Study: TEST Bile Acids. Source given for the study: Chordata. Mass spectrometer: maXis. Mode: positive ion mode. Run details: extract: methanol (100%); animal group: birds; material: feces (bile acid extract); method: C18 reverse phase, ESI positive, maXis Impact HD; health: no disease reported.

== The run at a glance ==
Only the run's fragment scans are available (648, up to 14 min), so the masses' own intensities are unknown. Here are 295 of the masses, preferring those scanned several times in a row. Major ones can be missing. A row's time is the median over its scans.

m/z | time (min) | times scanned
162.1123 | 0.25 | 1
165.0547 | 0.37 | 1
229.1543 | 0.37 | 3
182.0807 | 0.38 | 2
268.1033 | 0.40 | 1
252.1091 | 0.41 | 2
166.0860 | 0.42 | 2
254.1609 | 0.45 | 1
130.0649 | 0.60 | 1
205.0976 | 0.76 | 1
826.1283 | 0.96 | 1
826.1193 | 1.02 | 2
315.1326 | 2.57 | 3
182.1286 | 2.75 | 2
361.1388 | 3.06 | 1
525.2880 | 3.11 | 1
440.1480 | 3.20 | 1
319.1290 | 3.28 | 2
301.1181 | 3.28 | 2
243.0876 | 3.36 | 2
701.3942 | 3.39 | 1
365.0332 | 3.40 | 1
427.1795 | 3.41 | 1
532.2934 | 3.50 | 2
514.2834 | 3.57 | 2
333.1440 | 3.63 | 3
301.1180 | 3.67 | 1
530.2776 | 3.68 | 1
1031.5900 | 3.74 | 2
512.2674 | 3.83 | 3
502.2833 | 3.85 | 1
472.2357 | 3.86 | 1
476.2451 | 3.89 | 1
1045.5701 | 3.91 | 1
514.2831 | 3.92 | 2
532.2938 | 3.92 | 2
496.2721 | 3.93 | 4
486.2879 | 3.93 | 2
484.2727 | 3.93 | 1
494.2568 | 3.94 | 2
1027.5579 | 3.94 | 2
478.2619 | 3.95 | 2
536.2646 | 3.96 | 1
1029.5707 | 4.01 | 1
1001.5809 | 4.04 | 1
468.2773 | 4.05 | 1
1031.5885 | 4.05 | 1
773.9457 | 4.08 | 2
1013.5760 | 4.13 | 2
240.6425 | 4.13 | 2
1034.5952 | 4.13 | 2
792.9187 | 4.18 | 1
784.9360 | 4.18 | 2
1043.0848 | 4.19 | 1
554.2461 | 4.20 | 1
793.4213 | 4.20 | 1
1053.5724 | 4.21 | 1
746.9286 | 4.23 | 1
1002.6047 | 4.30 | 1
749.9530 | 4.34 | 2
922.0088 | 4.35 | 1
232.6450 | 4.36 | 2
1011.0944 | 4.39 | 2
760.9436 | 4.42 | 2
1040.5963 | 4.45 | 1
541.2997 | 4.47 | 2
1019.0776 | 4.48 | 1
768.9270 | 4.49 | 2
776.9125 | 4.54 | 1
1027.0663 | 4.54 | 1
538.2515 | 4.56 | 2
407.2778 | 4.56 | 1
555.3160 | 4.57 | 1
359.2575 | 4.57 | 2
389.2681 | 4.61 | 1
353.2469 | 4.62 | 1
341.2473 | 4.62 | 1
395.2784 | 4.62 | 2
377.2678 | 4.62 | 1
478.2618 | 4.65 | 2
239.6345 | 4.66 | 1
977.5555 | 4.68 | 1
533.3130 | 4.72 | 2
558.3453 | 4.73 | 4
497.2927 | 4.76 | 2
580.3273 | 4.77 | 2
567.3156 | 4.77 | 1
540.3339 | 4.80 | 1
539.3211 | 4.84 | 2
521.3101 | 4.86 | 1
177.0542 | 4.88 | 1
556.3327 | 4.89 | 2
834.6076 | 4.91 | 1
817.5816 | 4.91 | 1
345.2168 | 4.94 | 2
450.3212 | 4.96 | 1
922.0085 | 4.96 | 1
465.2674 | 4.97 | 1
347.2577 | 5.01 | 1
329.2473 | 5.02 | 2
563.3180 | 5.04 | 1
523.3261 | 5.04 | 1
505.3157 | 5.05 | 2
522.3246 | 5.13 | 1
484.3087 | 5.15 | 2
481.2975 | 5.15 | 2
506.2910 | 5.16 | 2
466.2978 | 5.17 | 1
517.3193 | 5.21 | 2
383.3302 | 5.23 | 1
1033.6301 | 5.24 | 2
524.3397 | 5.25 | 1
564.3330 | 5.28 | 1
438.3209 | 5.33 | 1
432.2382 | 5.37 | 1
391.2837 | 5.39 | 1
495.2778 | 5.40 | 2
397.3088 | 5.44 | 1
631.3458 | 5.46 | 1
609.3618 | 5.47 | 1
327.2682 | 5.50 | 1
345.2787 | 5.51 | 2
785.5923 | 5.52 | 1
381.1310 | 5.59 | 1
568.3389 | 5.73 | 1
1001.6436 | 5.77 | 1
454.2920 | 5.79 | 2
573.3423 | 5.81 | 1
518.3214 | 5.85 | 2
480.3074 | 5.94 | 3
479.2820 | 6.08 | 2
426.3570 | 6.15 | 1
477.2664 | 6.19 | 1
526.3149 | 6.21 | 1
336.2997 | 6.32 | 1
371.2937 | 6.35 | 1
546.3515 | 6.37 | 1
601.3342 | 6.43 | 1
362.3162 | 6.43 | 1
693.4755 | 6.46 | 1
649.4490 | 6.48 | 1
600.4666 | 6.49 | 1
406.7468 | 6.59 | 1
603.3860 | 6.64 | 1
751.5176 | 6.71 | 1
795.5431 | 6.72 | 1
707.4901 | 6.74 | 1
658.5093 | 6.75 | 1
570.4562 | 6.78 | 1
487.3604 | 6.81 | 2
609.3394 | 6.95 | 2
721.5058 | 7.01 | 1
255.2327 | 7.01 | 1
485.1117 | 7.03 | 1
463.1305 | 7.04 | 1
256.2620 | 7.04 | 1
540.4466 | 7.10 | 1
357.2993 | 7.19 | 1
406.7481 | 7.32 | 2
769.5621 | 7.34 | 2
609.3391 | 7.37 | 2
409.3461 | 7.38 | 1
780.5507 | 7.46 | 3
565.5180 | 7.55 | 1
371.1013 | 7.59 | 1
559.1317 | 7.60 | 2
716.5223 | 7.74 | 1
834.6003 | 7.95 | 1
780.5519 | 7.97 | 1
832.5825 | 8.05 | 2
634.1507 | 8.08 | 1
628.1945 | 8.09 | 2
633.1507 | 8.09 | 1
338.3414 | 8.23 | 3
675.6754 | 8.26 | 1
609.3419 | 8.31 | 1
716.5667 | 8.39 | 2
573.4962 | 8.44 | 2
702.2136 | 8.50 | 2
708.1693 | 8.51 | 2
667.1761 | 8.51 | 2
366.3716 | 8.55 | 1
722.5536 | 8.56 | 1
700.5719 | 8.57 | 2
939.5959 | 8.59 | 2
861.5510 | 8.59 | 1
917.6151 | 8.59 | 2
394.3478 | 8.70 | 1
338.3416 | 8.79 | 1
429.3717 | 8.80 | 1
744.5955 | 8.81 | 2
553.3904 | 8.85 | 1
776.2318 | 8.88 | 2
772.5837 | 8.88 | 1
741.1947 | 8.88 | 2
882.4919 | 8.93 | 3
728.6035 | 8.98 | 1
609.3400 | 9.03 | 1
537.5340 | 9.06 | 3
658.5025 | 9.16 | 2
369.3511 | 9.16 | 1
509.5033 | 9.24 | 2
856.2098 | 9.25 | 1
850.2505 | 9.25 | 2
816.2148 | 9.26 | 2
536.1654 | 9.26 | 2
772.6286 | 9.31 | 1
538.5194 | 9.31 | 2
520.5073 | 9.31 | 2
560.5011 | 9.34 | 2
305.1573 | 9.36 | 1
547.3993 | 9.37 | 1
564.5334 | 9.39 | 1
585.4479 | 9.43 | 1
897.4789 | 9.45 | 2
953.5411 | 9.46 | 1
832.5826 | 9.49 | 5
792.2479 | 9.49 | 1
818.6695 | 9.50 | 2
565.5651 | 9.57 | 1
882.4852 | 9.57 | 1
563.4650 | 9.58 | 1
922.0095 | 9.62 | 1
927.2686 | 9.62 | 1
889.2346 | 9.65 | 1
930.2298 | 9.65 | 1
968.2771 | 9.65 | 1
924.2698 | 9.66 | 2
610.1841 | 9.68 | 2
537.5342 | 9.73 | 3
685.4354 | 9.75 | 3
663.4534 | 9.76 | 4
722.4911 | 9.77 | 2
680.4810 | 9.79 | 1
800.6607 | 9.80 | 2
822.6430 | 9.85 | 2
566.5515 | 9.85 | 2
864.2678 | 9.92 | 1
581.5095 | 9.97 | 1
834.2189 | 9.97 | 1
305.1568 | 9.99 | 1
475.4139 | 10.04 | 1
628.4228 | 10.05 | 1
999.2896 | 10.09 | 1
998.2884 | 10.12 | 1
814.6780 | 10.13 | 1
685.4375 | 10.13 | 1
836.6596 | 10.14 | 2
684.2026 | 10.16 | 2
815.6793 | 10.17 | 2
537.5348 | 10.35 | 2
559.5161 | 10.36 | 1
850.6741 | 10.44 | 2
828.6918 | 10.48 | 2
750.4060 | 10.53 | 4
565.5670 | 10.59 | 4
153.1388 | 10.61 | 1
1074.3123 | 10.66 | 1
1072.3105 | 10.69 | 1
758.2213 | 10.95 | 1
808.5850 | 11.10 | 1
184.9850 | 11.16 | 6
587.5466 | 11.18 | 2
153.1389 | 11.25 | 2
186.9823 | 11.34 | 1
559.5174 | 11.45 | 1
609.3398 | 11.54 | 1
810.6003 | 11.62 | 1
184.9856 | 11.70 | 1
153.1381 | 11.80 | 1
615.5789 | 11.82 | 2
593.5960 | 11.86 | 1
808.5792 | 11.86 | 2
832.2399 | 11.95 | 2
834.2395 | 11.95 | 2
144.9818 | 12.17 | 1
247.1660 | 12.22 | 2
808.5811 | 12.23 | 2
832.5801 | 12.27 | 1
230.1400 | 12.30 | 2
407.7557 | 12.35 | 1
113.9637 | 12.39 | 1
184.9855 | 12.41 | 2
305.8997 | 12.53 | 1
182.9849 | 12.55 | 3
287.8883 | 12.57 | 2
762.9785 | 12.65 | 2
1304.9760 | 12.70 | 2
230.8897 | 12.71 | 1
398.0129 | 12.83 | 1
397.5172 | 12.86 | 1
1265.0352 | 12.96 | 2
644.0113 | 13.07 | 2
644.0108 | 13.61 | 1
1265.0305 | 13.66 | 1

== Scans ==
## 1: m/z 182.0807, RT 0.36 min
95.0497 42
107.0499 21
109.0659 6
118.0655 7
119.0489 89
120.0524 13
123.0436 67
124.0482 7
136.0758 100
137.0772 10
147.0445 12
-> [M+H]+ of C9H11NO3. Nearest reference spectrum Tyrosine, NC(Cc1ccc(O)cc1)C(=O)O; the fit is partial, so an isomer is as likely. The spectrum does not separate it from o-Tyrosine (NC(Cc1ccccc1O)C(=O)O). Class: Organic acids and derivatives > Carboxylic acids and derivatives.
Peak assignments:
- m/z 95.0497 C6H7O+ loss of C3H5NO2
- m/z 107.0499 C7H7O+ loss of C2H5NO2
- m/z 119.0489 C8H7O+ loss of CH5NO2
- m/z 123.0436 C7H7O2+ loss of C2H5NO
- m/z 136.0758 C8H10NO+ loss of CH2O2
- m/z 147.0445 C9H7O2+ loss of H2O + NH3

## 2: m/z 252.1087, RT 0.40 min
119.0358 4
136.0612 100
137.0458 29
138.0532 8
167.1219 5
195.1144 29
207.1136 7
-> [M+H]+ of C10H13N5O3; a weak lead is Deoxyadenosine, Nc1ncnc2c1ncn2C1CC(O)C(CO)O1 or something close to it. Confidence 0.66.
Peak assignments:
- m/z 119.0358 C5H3N4+ loss of C5H11NO3
- m/z 136.0612 C5H6N5+ loss of C5H8O3
- m/z 137.0458 C5H5N4O+ loss of C5H9NO2
Possible structures for C10H13N5O3 [M+H]+ (probability):
- Deoxyadenosine, Nc1ncnc2c1ncn2C1CC(O)C(CO)O1: 0.40
- 5'-deoxyadenosine, CC1OC(n2cnc3c(N)ncnc32)C(O)C1O: 0.06
- cordycepin, Nc1ncnc2c1ncn2C1OC(CO)CC1O: 0.05
- none of these: 0.49

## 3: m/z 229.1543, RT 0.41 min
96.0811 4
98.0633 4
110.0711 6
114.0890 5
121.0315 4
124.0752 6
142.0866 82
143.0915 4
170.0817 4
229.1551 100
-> Tentatively Tmap, CC(C(=O)N1CCCC1C(=O)[O-])[N+](C)(C)C (C11H21N2O3, [M]+). Confidence 0.67.
Peak assignments:
- m/z 96.0811 C6H10N+ loss of C5H11NO3
- m/z 124.0752 C7H10NO+ loss of C4H11NO2
- m/z 142.0866 C7H12NO2+ loss of C4H9NO
- m/z 170.0817 C8H12NO3+ loss of C3H9N
- m/z 229.1551 precursor
Possible structures (probability):
- Tmap, CC(C(=O)N1CCCC1C(=O)[O-])[N+](C)(C)C as [M]+: 0.67
- C[N+](C)(C)CCC(=O)N1CCCC1C(=O)O as [M]+ (in silico): 0.03
- none of these: 0.30

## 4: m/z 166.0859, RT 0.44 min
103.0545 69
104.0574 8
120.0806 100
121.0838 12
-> Best structure, with high confidence: Phenylalanine, NC(Cc1ccccc1)C(=O)O (C9H11NO2, [M+H]+). Confidence 0.93. Likely class: Carboxylic acids and derivatives.
Peak assignments:
- m/z 103.0545 C8H7+ loss of CH5NO2
- m/z 120.0806 C8H10N+ phenylalanine immonium
Possible structures for C9H11NO2 [M+H]+ (probability):
- Phenylalanine, NC(Cc1ccccc1)C(=O)O: 0.93
- none of these: 0.07

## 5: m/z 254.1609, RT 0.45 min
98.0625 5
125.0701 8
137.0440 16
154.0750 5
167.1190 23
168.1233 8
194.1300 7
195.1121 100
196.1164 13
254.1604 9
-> [M+H]+ of C11H19N5O2; a weak lead is Verpacamide A, NC(N)=NCCCC1NC(=O)C2CCCN2C1=O or something close to it. Confidence 0.55. Likely class: Carboxylic acids and derivatives. A better scan would help confirm this.
Peak assignments:
- m/z 125.0701 C6H9N2O+ loss of C5H11N3O
- m/z 195.1121 C10H15N2O2+ loss of CH5N3
- m/z 254.1604 precursor

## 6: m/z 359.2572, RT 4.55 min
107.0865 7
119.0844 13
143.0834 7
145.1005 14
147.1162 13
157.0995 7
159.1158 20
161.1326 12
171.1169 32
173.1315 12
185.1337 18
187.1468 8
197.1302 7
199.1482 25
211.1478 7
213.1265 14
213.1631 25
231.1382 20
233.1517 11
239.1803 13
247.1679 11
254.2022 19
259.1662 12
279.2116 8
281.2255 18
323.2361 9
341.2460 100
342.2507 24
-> Level 2: C23H38O5 | [M+H-2H2O]+ | CC(CC(=O)O)C1CCC2C3C(O)CC4CC(O)CCC4(C)C3CC(O)C12C.
Peak assignments:
- m/z 119.0844 C9H11+
- m/z 145.1005 C11H13+
- m/z 147.1162 C11H15+
- m/z 159.1158 C12H15+
- m/z 161.1326 C12H17+ loss of C11H18O3
- m/z 171.1169 C13H15+ loss of C10H20O3
- m/z 173.1315 C13H17+ loss of C10H18O3
- m/z 199.1482 C15H19+ loss of C8H16O3
- m/z 211.1478 C16H19+ loss of C7H16O3
- m/z 213.1265 C15H17O+ loss of C8H18O2
- m/z 213.1631 C16H21+ loss of C7H14O3
- m/z 231.1382 C15H19O2+ loss of C8H16O
- m/z 247.1679 C16H23O2+ loss of C7H12O
- m/z 254.2022 C19H26+•
- m/z 279.2116 C21H27+
- m/z 281.2255 C21H29+ loss of C2H6O3
- m/z 323.2361 C23H31O+ loss of 2 H2O
- m/z 341.2460 C23H33O2+ loss of H2O

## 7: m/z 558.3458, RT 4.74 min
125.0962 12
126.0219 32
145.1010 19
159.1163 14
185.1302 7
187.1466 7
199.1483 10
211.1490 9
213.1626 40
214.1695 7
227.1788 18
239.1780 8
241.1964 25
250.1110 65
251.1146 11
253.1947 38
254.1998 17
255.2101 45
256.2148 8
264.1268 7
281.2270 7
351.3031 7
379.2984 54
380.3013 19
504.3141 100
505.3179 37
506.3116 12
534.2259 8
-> [M+H]+ of C29H51NO7S; a weak lead is CC(CCCC(C)C1CCC2C3C(O)CC4CC(O)CCC4(C)C3CC(O)C12C)C(=O)NCCS(=O)(=O)O or something close to it. Confidence 0.52. Likely class: Steroids and steroid derivatives.
Peak assignments:
- m/z 125.0962 C8H13O+
- m/z 126.0219 C2H8NO3S+
- m/z 145.1010 C11H13+
- m/z 159.1163 C12H15+
- m/z 199.1483 C15H19+
- m/z 213.1626 C16H21+
- m/z 227.1788 C17H23+
- m/z 239.1780 C18H23+
- m/z 250.1110 C10H20NO4S+
- m/z 253.1947 C19H25+
- m/z 255.2101 C19H27+
- m/z 264.1268 C11H22NO4S+
- m/z 281.2270 C21H29+
- m/z 351.3031 C26H39+
- m/z 379.2984 C27H39O+
- m/z 504.3141 C29H46NO4S+ loss of 3 H2O
- m/z 506.3116 C25H48NO7S+ loss of C4H4
Possible structures for C29H51NO7S [M+H]+ (probability):
- CC(CCCC(C)C1CCC2C3C(O)CC4CC(O)CCC4(C)C3CC(O)C12C)C(=O)NCCS(=O)(=O)O: 0.27
- CC(CCCC(C)C1C(O)CC2C3C(O)CC4CC(O)CCC4(C)C3CCC21C)C(=O)NCCS(=O)(=O)O (in silico): 0.06
- CC(CCCC(C)C1CCC2C3C(O)CC4CC(O)CC(O)C4(C)C3CCC12C)C(=O)NCCS(=O)(=O)O: 0.05
- none of these: 0.62

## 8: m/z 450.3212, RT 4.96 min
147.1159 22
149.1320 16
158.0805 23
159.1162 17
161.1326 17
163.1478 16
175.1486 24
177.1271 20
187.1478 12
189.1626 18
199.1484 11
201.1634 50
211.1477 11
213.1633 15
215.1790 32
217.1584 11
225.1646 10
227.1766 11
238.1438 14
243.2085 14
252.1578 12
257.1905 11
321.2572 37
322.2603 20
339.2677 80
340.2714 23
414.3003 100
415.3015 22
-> [M+H]+ of C26H43NO5, probably Glycoursodeoxycholic acid, CC(CCC(=O)NCC(=O)O)C1CCC2C3C(O)CC4CC(O)CCC4(C)C3CCC12C. Confidence 0.83. Likely class: Steroids and steroid derivatives.
Peak assignments:
- m/z 147.1159 C11H15+
- m/z 149.1320 C11H17+
- m/z 158.0805 C7H12NO3+ from *C(C)CCC(=O)NCC(=O)O
- m/z 159.1162 C12H15+
- m/z 161.1326 C12H17+
- m/z 163.1478 C12H19+
- m/z 175.1486 C13H19+
- m/z 177.1271 C12H17O+
- m/z 187.1478 C14H19+
- m/z 189.1626 C14H21+
- m/z 199.1484 C15H19+
- m/z 201.1634 C15H21+
- m/z 211.1477 C16H19+
- m/z 213.1633 C16H21+
- m/z 215.1790 C16H23+
- m/z 217.1584 C15H21O+
- m/z 238.1438 C13H20NO3+
- m/z 252.1578 C14H22NO3+ loss of C12H22O2
- m/z 257.1905 C18H25O+ loss of C8H19NO4
- m/z 321.2572 C24H33+
- m/z 339.2677 C24H35O+
- m/z 414.3003 C26H40NO3+ loss of 2 H2O
Possible structures for C26H43NO5 [M+H]+ (probability):
- Glycoursodeoxycholic acid, CC(CCC(=O)NCC(=O)O)C1CCC2C3C(O)CC4CC(O)CCC4(C)C3CCC12C: 0.83
- glycodeoxycholic acid, CC(CCC(=O)NCC(=O)O)C1CCC2C3CCC4CC(O)CCC4(C)C3CC(O)C12C: 0.03
- none of these: 0.14

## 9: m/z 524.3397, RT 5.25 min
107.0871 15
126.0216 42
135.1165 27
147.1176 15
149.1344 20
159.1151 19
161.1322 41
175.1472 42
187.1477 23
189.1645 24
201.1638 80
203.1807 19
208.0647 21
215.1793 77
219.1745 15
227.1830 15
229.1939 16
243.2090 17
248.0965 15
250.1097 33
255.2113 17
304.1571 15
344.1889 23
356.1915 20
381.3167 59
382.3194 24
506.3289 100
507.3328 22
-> [M+H-H2O]+ of C29H51NO6S; a weak lead is 3alpha,7alpha-dihydroxy-5beta-cholestan-26-oyl taurine, CC(CCCC(C)C1CCC2C3C(O)CC4CC(O)CCC4(C)C3CCC12C)C(=O)NCCS(=O)(=O)O or something close to it. Confidence 0.51. Likely class: Steroids and steroid derivatives.
Peak assignments:
- m/z 126.0216 C2H8NO3S+
- m/z 135.1165 C10H15+
- m/z 147.1176 C11H15+
- m/z 161.1322 C12H17+
- m/z 175.1472 C13H19+
- m/z 187.1477 C14H19+
- m/z 201.1638 C15H21+
- m/z 215.1793 C16H23+
- m/z 219.1745 C15H23O+
- m/z 227.1830 C14H27S+
- m/z 229.1939 C17H25+
- m/z 250.1097 C10H20NO4S+
- m/z 255.2113 C19H27+
- m/z 304.1571 C14H26NO4S+
- m/z 344.1889 C17H30NO4S+ loss of C12H20O
- m/z 381.3167 C24H45OS+ loss of C5H5NO4
- m/z 506.3289 C29H48NO4S+ loss of H2O
Possible structures for C29H51NO6S [M+H-H2O]+ (probability):
- 3alpha,7alpha-dihydroxy-5beta-cholestan-26-oyl taurine, CC(CCCC(C)C1CCC2C3C(O)CC4CC(O)CCC4(C)C3CCC12C)C(=O)NCCS(=O)(=O)O: 0.41
- none of these: 0.59

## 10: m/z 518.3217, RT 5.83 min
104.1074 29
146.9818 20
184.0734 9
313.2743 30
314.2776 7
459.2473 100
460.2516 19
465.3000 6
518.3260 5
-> [M+Na]+ of LPC 16:0, C24H50NO7P. Confidence 0.96.
Peak assignments:
- m/z 104.1074 C5H14NO+
- m/z 146.9818 C2H5NaO4P+
- m/z 313.2743 C19H37O3+
- m/z 459.2473 C21H41NaO7P+ loss of C3H9N
- m/z 518.3260 precursor

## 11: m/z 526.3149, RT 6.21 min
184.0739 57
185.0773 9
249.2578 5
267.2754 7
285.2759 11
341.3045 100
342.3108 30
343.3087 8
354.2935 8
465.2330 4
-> Tentatively the lipid LPS 18:0 (C24H48NO9P, [M+H]+). Confidence 0.53.
Peak assignments:
- m/z 184.0739 C5H15NO4P+
- m/z 249.2578 C18H33+
- m/z 341.3045 C21H41O3+ loss of C3H8NO6P

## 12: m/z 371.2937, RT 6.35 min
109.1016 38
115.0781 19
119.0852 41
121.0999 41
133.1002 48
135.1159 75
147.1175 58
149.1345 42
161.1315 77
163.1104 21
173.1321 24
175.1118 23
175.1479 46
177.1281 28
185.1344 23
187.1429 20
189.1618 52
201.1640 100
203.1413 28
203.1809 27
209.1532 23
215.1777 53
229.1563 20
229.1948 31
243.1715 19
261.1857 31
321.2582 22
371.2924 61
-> Likely Methyl Deoxycholate, COC(=O)CCC(C)C1CCC2C3CCC4CC(O)CCC4(C)C3CC(O)C12C or a close isomer (C25H42O4, [M+H-2H2O]+). Confidence 0.81. Likely class: Steroids and steroid derivatives.
Peak assignments:
- m/z 109.1016 C8H13+
- m/z 119.0852 C9H11+
- m/z 133.1002 C10H13+
- m/z 135.1159 C10H15+
- m/z 147.1175 C11H15+
- m/z 161.1315 C12H17+
- m/z 173.1321 C13H17+ loss of C12H22O2
- m/z 175.1118 C12H15O+ loss of C13H24O
- m/z 175.1479 C13H19+ loss of C12H20O2
- m/z 201.1640 C15H21+ loss of C10H18O2
- m/z 209.1532 C13H21O2+ loss of C12H18
- m/z 229.1948 C17H25+ loss of C8H14O2
- m/z 261.1857 C17H25O2+ loss of C8H14
- m/z 321.2582 C24H33+
- m/z 371.2924 precursor
Possible structures (probability):
- Methyl Deoxycholate, COC(=O)CCC(C)C1CCC2C3CCC4CC(O)CCC4(C)C3CC(O)C12C as [M+H-2H2O]+: 0.46
- COC(=O)CCC(C)C1CCC2C3C(O)CC4CC(O)CCC4(C)C3CCC12C as [M+H-2H2O]+: 0.06
- COC(=O)CCC(C)C1CCC2C3CCC4C=CCCC4(C)C3CC(O)C12C as [M+H-H2O]+: 0.05
- COC(=O)CCC(C)C1CCC2C3CCC4CC(O)CCC4(C)C3C(O)CC12C as [M+H-2H2O]+: 0.05
- CC(CCC(=O)O)C1(C)CCC2C3C(O)CC4CC(O)CCC4(C)C3CCC21C as [M+H-2H2O]+: 0.03
- none of these: 0.35

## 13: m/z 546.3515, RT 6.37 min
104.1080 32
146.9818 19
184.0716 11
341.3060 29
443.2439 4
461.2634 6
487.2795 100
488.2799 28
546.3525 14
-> Tentatively the lipid LPC 18:0 (C26H54NO7P, [M+Na]+). Confidence 0.53.
Peak assignments:
- m/z 146.9818 C2H5NaO4P+
- m/z 341.3060 C21H41O3+
- m/z 461.2634 C21H43NaO7P+ loss of C5H11N
- m/z 487.2795 C23H45NaO7P+ loss of C3H9N
- m/z 546.3525 precursor

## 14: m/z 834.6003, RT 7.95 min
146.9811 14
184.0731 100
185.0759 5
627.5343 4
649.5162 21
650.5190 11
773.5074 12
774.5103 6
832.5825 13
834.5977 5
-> [M+H]+ of PC 40:6, C48H84NO8P. Confidence 0.96.
Peak assignments:
- m/z 184.0731 C5H15NO4P+
- m/z 627.5343 C41H71O4+
- m/z 834.5977 precursor

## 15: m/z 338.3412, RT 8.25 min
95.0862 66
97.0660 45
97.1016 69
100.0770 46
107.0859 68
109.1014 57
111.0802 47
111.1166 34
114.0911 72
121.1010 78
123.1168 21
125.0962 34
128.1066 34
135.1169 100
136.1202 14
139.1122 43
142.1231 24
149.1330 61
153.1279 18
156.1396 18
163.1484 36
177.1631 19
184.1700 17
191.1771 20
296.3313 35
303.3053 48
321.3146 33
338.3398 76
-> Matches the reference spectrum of FA 22:1 amide: C22H43NO, ion [M+H]+. Compound class: fatty acid amide.
Peak assignments:
- m/z 95.0862 C7H11+
- m/z 97.1016 C7H13+
- m/z 107.0859 C8H11+
- m/z 109.1014 C8H13+
- m/z 111.1166 C8H15+
- m/z 114.0911 C6H12NO+
- m/z 121.1010 C9H13+
- m/z 123.1168 C9H15+
- m/z 125.0962 C8H13O+
- m/z 128.1066 C7H14NO+
- m/z 135.1169 C10H15+
- m/z 139.1122 C9H15O+ loss of C13H29N
- m/z 142.1231 C8H16NO+ loss of C14H28
- m/z 149.1330 C11H17+
- m/z 153.1279 C10H17O+ loss of C12H27N
- m/z 163.1484 C12H19+
- m/z 177.1631 C13H21+
- m/z 184.1700 C11H22NO+ loss of C11H22
- m/z 296.3313 C20H42N+ loss of C2H2O
- m/z 303.3053 C22H39+ loss of H2O + NH3
- m/z 321.3146 C22H41O+ loss of NH3
- m/z 338.3398 precursor

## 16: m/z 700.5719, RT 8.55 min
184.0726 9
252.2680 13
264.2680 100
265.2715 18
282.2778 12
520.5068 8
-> Lipid: HexCer 18:1;O2/16:0 (C40H77NO8, [M+H]+). Double-bond positions are not determined.
Peak assignments:
- m/z 252.2680 C17H34N+
- m/z 264.2680 C18H34N+
- m/z 282.2778 C18H36NO+
- m/z 520.5068 C34H66NO2+ loss of C6H12O6

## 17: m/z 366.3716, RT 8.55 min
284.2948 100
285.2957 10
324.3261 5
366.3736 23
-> Likely N-cyclohexyloctadecanamide, CCCCCCCCCCCCCCCCCC(=O)NC1CCCCC1 or a close isomer (C24H47NO, [M+H]+). Confidence 0.77. Likely class: Fatty Acyls.
Peak assignments:
- m/z 284.2948 C18H38NO+ loss of C6H10
- m/z 324.3261 C21H42NO+ loss of C3H6
- m/z 366.3736 precursor

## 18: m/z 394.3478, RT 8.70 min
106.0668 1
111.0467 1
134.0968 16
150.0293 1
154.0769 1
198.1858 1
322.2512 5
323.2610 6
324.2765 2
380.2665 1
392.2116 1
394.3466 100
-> Tentatively DODPA, CC(C)(C)CC(C)(C)c1ccc(Nc2ccc(C(C)(C)CC(C)(C)C)cc2)cc1 (C28H43N, [M+H]+). Confidence 0.68. Likely class: Benzene and substituted derivatives.
Peak assignments:
- m/z 134.0968 C9H12N+
- m/z 322.2512 C23H32N+ loss of C5H12
- m/z 323.2610 C23H33N+•
- m/z 394.3466 precursor
Possible structures for C28H43N [M+H]+ (probability):
- DODPA, CC(C)(C)CC(C)(C)c1ccc(Nc2ccc(C(C)(C)CC(C)(C)C)cc2)cc1: 0.68
- CCCCCC(C)(C)c1ccc(Nc2ccc(C(C)(C)CCCCC)cc2)cc1: 0.12
- CCC(C)(C)C(C)(C)c1ccc(Nc2ccc(C(C)(C)C(C)(C)CC)cc2)cc1: 0.04
- none of these: 0.16

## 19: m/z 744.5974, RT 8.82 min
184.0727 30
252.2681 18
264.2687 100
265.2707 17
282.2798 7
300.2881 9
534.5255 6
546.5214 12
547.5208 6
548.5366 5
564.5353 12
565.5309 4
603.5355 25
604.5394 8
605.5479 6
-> Tentatively the lipid HexCer 36:1;O3 (C42H81NO9, [M+H]+). A better scan would help confirm this. Confidence 0.55.
Peak assignments:
- m/z 252.2681 C17H34N+
- m/z 264.2687 C18H34N+
- m/z 282.2798 C18H36NO+
- m/z 300.2881 C18H38NO2+
- m/z 534.5255 C35H68NO2+
- m/z 546.5214 C36H68NO2+ loss of C6H14O7
- m/z 547.5208 C40H67+
- m/z 548.5366 C36H70NO2+ loss of C6H12O7
- m/z 564.5353 C36H70NO3+ loss of C6H12O6
- m/z 565.5309 C40H69O+
- m/z 603.5355 C39H71O4+
- m/z 605.5479 C39H73O4+ loss of C3H9NO5

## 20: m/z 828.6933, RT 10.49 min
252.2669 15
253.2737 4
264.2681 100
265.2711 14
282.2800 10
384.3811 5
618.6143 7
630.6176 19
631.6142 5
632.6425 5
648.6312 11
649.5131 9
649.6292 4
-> [M+H]+ of HexCer 42:1;O3, C48H93NO9. Confidence 0.95.
Peak assignments:
- m/z 252.2669 C17H34N+
- m/z 264.2681 C18H34N+
- m/z 282.2800 C18H36NO+
- m/z 384.3811 C24H50NO2+
- m/z 618.6143 C41H80NO2+
- m/z 630.6176 C42H80NO2+ loss of C6H14O7
- m/z 631.6142 C46H79+
- m/z 649.6292 C46H81O+

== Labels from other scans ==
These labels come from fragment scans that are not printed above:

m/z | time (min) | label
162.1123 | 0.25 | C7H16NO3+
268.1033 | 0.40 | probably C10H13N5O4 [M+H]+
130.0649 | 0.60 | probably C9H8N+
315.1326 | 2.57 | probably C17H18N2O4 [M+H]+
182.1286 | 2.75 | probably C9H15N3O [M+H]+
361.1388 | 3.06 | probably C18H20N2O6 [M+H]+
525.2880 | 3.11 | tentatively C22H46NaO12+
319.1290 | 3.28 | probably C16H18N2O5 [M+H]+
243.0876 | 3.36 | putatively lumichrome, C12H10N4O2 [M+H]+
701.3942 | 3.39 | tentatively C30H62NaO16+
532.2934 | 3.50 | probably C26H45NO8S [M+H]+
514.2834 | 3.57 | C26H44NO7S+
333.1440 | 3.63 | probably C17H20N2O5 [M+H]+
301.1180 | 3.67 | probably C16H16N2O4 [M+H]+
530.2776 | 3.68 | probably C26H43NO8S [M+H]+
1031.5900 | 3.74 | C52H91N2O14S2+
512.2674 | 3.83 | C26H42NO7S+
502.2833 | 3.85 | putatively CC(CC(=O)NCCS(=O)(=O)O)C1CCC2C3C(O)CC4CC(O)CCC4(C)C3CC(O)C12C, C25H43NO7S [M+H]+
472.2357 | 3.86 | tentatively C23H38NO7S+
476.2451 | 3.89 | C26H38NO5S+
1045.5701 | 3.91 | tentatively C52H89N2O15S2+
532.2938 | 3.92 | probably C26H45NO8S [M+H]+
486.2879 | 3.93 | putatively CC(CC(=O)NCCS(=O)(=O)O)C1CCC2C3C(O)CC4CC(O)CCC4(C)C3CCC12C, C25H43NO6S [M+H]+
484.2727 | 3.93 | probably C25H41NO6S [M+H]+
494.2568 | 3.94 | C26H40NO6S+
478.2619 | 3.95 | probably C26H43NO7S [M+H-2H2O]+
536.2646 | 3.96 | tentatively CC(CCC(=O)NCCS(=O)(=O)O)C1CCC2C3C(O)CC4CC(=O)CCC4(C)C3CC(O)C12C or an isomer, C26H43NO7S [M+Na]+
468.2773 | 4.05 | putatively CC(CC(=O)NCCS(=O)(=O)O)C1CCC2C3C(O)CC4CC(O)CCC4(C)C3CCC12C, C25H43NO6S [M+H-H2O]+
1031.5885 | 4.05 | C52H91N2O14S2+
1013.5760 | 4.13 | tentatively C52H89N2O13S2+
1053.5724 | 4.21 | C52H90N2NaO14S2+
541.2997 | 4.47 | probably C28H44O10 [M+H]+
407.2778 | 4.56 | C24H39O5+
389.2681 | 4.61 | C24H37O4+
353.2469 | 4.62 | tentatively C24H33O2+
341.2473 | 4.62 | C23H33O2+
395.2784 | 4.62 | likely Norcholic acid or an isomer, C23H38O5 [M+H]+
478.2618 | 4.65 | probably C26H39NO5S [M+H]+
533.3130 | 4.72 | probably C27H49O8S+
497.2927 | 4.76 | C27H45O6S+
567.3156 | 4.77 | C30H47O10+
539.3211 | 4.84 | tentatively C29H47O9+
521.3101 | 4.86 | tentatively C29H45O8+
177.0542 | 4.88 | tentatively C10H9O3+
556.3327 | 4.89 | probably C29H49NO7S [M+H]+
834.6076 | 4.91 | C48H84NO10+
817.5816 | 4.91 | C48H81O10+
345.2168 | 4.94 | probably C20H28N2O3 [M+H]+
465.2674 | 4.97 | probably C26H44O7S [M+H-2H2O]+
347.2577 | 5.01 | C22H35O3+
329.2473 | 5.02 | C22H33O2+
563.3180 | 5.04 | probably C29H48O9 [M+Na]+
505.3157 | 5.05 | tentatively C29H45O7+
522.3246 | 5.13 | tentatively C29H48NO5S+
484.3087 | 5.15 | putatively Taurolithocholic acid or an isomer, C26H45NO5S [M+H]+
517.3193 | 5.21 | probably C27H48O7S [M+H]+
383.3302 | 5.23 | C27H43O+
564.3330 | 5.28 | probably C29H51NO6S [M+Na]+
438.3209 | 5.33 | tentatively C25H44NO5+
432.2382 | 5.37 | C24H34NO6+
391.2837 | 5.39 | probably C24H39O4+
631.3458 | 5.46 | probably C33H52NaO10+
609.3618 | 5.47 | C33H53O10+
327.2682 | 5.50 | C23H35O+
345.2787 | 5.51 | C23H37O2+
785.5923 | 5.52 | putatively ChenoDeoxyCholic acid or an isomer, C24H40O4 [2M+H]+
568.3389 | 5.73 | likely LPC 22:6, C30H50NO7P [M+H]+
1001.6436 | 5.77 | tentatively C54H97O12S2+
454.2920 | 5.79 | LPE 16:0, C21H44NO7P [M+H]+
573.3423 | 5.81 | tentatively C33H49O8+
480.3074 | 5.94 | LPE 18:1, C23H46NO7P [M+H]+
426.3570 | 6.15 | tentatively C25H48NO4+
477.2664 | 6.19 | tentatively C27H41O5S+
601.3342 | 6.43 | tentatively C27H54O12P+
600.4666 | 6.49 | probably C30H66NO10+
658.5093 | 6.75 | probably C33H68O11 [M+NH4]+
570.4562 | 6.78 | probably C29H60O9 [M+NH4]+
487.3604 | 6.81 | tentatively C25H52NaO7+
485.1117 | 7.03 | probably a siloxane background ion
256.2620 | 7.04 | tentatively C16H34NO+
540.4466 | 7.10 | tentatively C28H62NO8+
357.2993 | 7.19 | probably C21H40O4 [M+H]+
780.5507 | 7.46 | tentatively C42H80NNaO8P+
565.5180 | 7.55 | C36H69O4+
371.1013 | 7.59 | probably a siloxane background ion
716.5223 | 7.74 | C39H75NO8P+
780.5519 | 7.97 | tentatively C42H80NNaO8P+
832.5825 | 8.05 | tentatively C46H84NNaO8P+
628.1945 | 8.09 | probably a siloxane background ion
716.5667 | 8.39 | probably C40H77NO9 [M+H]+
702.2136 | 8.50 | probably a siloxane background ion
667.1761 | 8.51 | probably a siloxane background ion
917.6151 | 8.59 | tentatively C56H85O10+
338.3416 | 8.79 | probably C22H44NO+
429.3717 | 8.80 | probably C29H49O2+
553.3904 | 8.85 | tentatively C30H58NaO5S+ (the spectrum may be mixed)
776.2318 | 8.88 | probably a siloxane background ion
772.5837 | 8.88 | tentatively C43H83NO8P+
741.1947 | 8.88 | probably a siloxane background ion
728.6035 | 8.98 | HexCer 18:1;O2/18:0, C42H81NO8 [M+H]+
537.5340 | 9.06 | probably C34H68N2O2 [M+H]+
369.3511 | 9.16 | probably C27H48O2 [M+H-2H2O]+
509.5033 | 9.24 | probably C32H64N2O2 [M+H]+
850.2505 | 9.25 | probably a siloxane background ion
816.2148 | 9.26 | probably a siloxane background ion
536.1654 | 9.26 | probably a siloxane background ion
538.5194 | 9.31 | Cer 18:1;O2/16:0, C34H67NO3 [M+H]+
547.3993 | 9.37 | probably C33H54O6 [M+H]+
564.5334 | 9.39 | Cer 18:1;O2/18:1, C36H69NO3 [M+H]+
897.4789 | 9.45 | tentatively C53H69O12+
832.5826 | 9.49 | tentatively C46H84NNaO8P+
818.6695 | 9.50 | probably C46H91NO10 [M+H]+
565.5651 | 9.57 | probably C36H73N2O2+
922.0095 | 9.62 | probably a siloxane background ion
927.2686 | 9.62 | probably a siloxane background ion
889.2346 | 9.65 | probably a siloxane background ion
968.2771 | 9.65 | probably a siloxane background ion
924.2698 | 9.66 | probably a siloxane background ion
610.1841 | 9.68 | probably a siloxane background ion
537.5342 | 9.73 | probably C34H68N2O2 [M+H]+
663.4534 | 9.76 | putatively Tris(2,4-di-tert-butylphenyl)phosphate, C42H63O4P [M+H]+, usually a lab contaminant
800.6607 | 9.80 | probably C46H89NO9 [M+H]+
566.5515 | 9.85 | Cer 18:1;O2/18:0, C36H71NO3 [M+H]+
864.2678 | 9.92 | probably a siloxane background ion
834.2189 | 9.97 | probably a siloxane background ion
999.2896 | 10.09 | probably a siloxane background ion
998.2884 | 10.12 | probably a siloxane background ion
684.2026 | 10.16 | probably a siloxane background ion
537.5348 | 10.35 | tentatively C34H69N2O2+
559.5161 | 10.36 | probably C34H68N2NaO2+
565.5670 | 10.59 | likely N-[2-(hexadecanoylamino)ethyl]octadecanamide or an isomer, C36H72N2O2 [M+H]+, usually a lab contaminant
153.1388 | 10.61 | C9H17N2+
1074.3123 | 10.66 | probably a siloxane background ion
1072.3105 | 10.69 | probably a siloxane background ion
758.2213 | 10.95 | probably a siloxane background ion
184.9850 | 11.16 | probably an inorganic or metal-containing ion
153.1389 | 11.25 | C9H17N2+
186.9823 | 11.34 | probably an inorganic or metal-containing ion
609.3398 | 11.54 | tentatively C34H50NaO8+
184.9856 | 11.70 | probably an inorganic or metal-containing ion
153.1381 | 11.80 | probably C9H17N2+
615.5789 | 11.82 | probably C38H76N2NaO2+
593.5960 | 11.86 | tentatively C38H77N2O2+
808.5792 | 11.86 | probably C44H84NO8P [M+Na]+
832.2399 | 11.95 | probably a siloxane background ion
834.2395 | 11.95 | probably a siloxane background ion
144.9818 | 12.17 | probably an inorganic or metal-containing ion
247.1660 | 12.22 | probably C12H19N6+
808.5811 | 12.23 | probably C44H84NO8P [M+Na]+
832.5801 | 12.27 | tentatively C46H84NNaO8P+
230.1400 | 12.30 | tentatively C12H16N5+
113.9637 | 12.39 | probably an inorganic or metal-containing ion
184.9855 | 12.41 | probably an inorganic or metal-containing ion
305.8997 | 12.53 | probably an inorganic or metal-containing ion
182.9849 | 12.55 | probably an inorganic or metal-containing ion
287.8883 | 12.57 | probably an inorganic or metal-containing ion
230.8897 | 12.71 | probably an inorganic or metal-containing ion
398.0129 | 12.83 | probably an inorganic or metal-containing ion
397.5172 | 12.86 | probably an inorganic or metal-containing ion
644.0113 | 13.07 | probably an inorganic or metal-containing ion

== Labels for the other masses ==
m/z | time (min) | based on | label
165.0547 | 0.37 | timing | probably [M+H-NH3]+ of the molecule that gives 182.0807 (tentatively Tyrosine or an isomer)
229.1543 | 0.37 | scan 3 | tentatively Tmap, C11H21N2O3 [M]+
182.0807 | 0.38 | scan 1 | tentatively Tyrosine or an isomer, C9H11NO3 [M+H]+
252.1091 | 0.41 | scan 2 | tentatively Deoxyadenosine or an isomer, C10H13N5O3 [M+H]+
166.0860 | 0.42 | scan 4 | Phenylalanine, C9H11NO2 [M+H]+
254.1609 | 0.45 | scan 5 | tentatively Verpacamide A or an isomer, C11H19N5O2 [M+H]+
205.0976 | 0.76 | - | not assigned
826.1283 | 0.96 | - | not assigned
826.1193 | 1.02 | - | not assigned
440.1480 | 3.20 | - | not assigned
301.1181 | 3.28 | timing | probably [M+H-H2O]+ of the molecule that gives 319.1290 (C16H18N2O5)
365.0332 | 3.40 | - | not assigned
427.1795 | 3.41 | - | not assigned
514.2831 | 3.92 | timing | probably [M+H]+ of the molecule that gives 536.2646 (C26H43NO7S)
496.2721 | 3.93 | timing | probably [M+H-2H2O]+ of the molecule that gives 532.2938 (C26H45NO8S)
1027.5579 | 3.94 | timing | probably [2M+H]+ of the molecule that gives 536.2646 (C26H43NO7S)
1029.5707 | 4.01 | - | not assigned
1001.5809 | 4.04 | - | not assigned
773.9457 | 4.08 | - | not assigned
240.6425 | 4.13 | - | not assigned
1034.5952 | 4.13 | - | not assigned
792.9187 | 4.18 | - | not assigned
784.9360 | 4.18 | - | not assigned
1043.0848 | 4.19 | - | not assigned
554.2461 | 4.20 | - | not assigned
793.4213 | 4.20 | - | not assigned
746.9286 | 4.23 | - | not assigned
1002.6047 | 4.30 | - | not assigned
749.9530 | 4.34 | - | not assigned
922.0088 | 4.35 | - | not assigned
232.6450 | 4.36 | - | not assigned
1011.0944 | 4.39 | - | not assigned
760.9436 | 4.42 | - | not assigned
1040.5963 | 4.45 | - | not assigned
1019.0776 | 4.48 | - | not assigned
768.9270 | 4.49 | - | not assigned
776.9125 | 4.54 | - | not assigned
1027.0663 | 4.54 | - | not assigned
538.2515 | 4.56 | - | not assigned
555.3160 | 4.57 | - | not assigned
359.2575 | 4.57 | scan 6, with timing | putatively CC(CC(=O)O)C1CCC2C3C(O)CC4CC(O)CCC4(C)C3CC(O)C12C, C23H38O5 [M+H-2H2O]+, though it may just be [M+H-2H2O]+ of the molecule that gives 395.2784 (likely Norcholic acid or an isomer)
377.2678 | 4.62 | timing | probably [M+H-H2O]+ of the molecule that gives 395.2784 (likely Norcholic acid or an isomer)
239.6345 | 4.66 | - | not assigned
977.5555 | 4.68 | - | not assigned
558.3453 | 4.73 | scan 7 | tentatively CC(CCCC(C)C1CCC2C3C(O)CC4CC(O)CCC4(C)C3CC(O)C12C)C(=O)NCCS(=O)(=O)O or an isomer, C29H51NO7S [M+H]+
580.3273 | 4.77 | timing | probably [M+Na]+ of the molecule that gives 558.3453 (C29H51NO7S)
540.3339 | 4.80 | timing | probably [M+H-H2O]+ of the molecule that gives 558.3453 (C29H51NO7S)
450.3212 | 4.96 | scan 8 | likely Glycoursodeoxycholic acid, C26H43NO5 [M+H]+
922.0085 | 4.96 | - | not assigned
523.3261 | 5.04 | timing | probably [M+H-H2O]+ of the molecule that gives 563.3180 (C29H48O9)
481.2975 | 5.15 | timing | probably [M+H-2H2O]+ of the molecule that gives 517.3193 (C27H48O7S)
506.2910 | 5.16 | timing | probably [M+Na]+ of the molecule that gives 484.3087 (putatively Taurolithocholic acid or an isomer)
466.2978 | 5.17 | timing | probably [M+H-H2O]+ of the molecule that gives 484.3087 (putatively Taurolithocholic acid or an isomer)
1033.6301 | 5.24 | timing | probably [2M+H]+ of the molecule that gives 517.3193 (C27H48O7S)
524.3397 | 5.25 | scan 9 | tentatively 3alpha,7alpha-dihydroxy-5beta-cholestan-26-oyl taurine or an isomer, C29H51NO6S [M+H-H2O]+
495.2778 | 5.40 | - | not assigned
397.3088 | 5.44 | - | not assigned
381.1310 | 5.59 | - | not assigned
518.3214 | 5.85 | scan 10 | LPC 16:0, C24H50NO7P [M+Na]+
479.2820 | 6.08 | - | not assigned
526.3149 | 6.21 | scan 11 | tentatively LPS 18:0, C24H48NO9P [M+H]+
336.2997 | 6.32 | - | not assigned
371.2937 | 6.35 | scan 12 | likely Methyl Deoxycholate or an isomer, C25H42O4 [M+H-2H2O]+
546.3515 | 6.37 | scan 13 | tentatively LPC 18:0, C26H54NO7P [M+Na]+
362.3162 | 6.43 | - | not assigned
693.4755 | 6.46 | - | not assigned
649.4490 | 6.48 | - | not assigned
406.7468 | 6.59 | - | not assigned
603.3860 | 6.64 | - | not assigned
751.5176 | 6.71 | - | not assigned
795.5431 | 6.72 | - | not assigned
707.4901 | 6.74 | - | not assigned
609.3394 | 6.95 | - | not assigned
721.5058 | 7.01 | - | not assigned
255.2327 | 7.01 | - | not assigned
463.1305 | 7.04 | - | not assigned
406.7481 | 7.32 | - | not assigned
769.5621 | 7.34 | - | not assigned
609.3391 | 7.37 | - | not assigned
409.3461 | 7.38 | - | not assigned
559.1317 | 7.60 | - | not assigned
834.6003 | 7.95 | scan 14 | PC 40:6, C48H84NO8P [M+H]+
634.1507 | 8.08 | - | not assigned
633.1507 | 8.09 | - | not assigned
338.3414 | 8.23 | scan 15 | putatively FA 22:1 amide, C22H43NO [M+H]+, usually a lab contaminant
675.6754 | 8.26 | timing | probably [2M+H]+ of the molecule that gives 338.3414 (putatively FA 22:1 amide), usually a lab contaminant
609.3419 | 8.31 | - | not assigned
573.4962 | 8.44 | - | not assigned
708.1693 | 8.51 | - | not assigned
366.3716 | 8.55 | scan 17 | likely N-cyclohexyloctadecanamide or an isomer, C24H47NO [M+H]+, usually a lab contaminant
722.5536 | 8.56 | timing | probably [M+Na]+ of the molecule that gives 700.5719 (HexCer 18:1;O2/16:0)
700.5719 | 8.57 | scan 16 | HexCer 18:1;O2/16:0, C40H77NO8 [M+H]+
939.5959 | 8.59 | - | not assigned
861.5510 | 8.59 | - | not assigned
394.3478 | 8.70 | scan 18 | tentatively DODPA, C28H43N [M+H]+, usually a lab contaminant
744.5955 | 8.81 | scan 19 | tentatively HexCer 36:1;O3, C42H81NO9 [M+H]+
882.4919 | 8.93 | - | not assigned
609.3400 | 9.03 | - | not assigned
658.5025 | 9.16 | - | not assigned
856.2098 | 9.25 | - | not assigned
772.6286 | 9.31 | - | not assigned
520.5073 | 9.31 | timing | probably [M+H-H2O]+ of the molecule that gives 538.5194 (Cer 18:1;O2/16:0)
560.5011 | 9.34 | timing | probably [M+Na]+ of the molecule that gives 538.5194 (Cer 18:1;O2/16:0)
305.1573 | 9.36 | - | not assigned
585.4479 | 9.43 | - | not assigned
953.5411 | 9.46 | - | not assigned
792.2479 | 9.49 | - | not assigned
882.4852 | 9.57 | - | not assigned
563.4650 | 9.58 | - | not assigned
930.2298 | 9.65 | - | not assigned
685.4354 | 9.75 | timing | probably [M+Na]+ of the molecule that gives 663.4534 (putatively Tris(2,4-di-tert-butylphenyl)phosphate), usually a lab contaminant
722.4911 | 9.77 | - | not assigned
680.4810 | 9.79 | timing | probably [M+NH4]+ of the molecule that gives 663.4534 (putatively Tris(2,4-di-tert-butylphenyl)phosphate), usually a lab contaminant
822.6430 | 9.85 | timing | probably [M+Na]+ of the molecule that gives 800.6607 (C46H89NO9)
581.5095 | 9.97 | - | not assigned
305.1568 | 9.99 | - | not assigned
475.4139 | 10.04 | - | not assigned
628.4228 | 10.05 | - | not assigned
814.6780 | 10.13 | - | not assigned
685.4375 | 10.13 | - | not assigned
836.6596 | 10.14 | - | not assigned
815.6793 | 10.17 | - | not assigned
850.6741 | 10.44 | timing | probably [M+Na]+ of the molecule that gives 828.6918 (HexCer 42:1;O3)
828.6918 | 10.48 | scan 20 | HexCer 42:1;O3, C48H93NO9 [M+H]+
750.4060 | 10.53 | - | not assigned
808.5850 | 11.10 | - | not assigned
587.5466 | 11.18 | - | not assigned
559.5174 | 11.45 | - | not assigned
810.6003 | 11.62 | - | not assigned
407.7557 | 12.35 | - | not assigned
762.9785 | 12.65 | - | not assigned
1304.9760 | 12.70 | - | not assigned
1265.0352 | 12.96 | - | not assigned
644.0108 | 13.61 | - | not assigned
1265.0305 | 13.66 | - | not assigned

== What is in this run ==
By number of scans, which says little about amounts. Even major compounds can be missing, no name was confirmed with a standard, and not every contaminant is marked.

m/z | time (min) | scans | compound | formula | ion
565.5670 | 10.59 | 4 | likely N-[2-(hexadecanoylamino)ethyl]octadecanamide or an isomer, usually a lab contaminant | C36H72N2O2 | [M+H]+
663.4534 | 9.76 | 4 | putatively Tris(2,4-di-tert-butylphenyl)phosphate, usually a lab contaminant | C42H63O4P | [M+H]+
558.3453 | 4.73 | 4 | tentatively CC(CCCC(C)C1CCC2C3C(O)CC4CC(O)CCC4(C)C3CC(O)C12C)C(=O)NCCS(=O)(=O)O or an isomer | C29H51NO7S | [M+H]+
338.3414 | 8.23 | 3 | putatively FA 22:1 amide, usually a lab contaminant | C22H43NO | [M+H]+
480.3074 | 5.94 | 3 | LPE 18:1 | C23H46NO7P | [M+H]+
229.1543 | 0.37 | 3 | tentatively Tmap | C11H21N2O3 | [M]+
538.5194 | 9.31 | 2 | Cer 18:1;O2/16:0 | C34H67NO3 | [M+H]+
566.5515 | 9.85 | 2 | Cer 18:1;O2/18:0 | C36H71NO3 | [M+H]+
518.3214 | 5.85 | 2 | LPC 16:0 | C24H50NO7P | [M+Na]+
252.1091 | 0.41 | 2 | tentatively Deoxyadenosine or an isomer | C10H13N5O3 | [M+H]+
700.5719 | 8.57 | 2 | HexCer 18:1;O2/16:0 | C40H77NO8 | [M+H]+
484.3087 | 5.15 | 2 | putatively Taurolithocholic acid or an isomer | C26H45NO5S | [M+H]+
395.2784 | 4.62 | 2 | likely Norcholic acid or an isomer | C23H38O5 | [M+H]+
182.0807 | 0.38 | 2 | tentatively Tyrosine or an isomer | C9H11NO3 | [M+H]+
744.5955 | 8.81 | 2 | tentatively HexCer 36:1;O3 | C42H81NO9 | [M+H]+
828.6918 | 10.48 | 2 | HexCer 42:1;O3 | C48H93NO9 | [M+H]+
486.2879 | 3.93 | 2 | putatively CC(CC(=O)NCCS(=O)(=O)O)C1CCC2C3C(O)CC4CC(O)CCC4(C)C3CCC12C | C25H43NO6S | [M+H]+
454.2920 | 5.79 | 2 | LPE 16:0 | C21H44NO7P | [M+H]+
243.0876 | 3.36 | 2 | putatively lumichrome | C12H10N4O2 | [M+H]+
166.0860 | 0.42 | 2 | Phenylalanine | C9H11NO2 | [M+H]+
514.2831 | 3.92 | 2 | tentatively CC(CCC(=O)NCCS(=O)(=O)O)C1CCC2C3C(O)CC4CC(=O)CCC4(C)C3CC(O)C12C or an isomer | C26H43NO7S | probably [M+H]+
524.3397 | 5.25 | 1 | tentatively 3alpha,7alpha-dihydroxy-5beta-cholestan-26-oyl taurine or an isomer | C29H51NO6S | [M+H-H2O]+
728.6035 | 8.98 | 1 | HexCer 18:1;O2/18:0 | C42H81NO8 | [M+H]+
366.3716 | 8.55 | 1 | likely N-cyclohexyloctadecanamide or an isomer, usually a lab contaminant | C24H47NO | [M+H]+
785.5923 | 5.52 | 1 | putatively ChenoDeoxyCholic acid or an isomer | C24H40O4 | [2M+H]+
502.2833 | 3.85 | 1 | putatively CC(CC(=O)NCCS(=O)(=O)O)C1CCC2C3C(O)CC4CC(O)CCC4(C)C3CC(O)C12C | C25H43NO7S | [M+H]+
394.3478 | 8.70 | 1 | tentatively DODPA, usually a lab contaminant | C28H43N | [M+H]+
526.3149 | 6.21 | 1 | tentatively LPS 18:0 | C24H48NO9P | [M+H]+
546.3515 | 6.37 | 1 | tentatively LPC 18:0 | C26H54NO7P | [M+Na]+
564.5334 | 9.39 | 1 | Cer 18:1;O2/18:1 | C36H69NO3 | [M+H]+
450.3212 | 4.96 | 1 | likely Glycoursodeoxycholic acid | C26H43NO5 | [M+H]+
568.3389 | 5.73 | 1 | likely LPC 22:6 | C30H50NO7P | [M+H]+
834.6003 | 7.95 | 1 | PC 40:6 | C48H84NO8P | [M+H]+
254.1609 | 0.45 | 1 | tentatively Verpacamide A or an isomer | C11H19N5O2 | [M+H]+
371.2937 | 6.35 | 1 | likely Methyl Deoxycholate or an isomer | C25H42O4 | [M+H-2H2O]+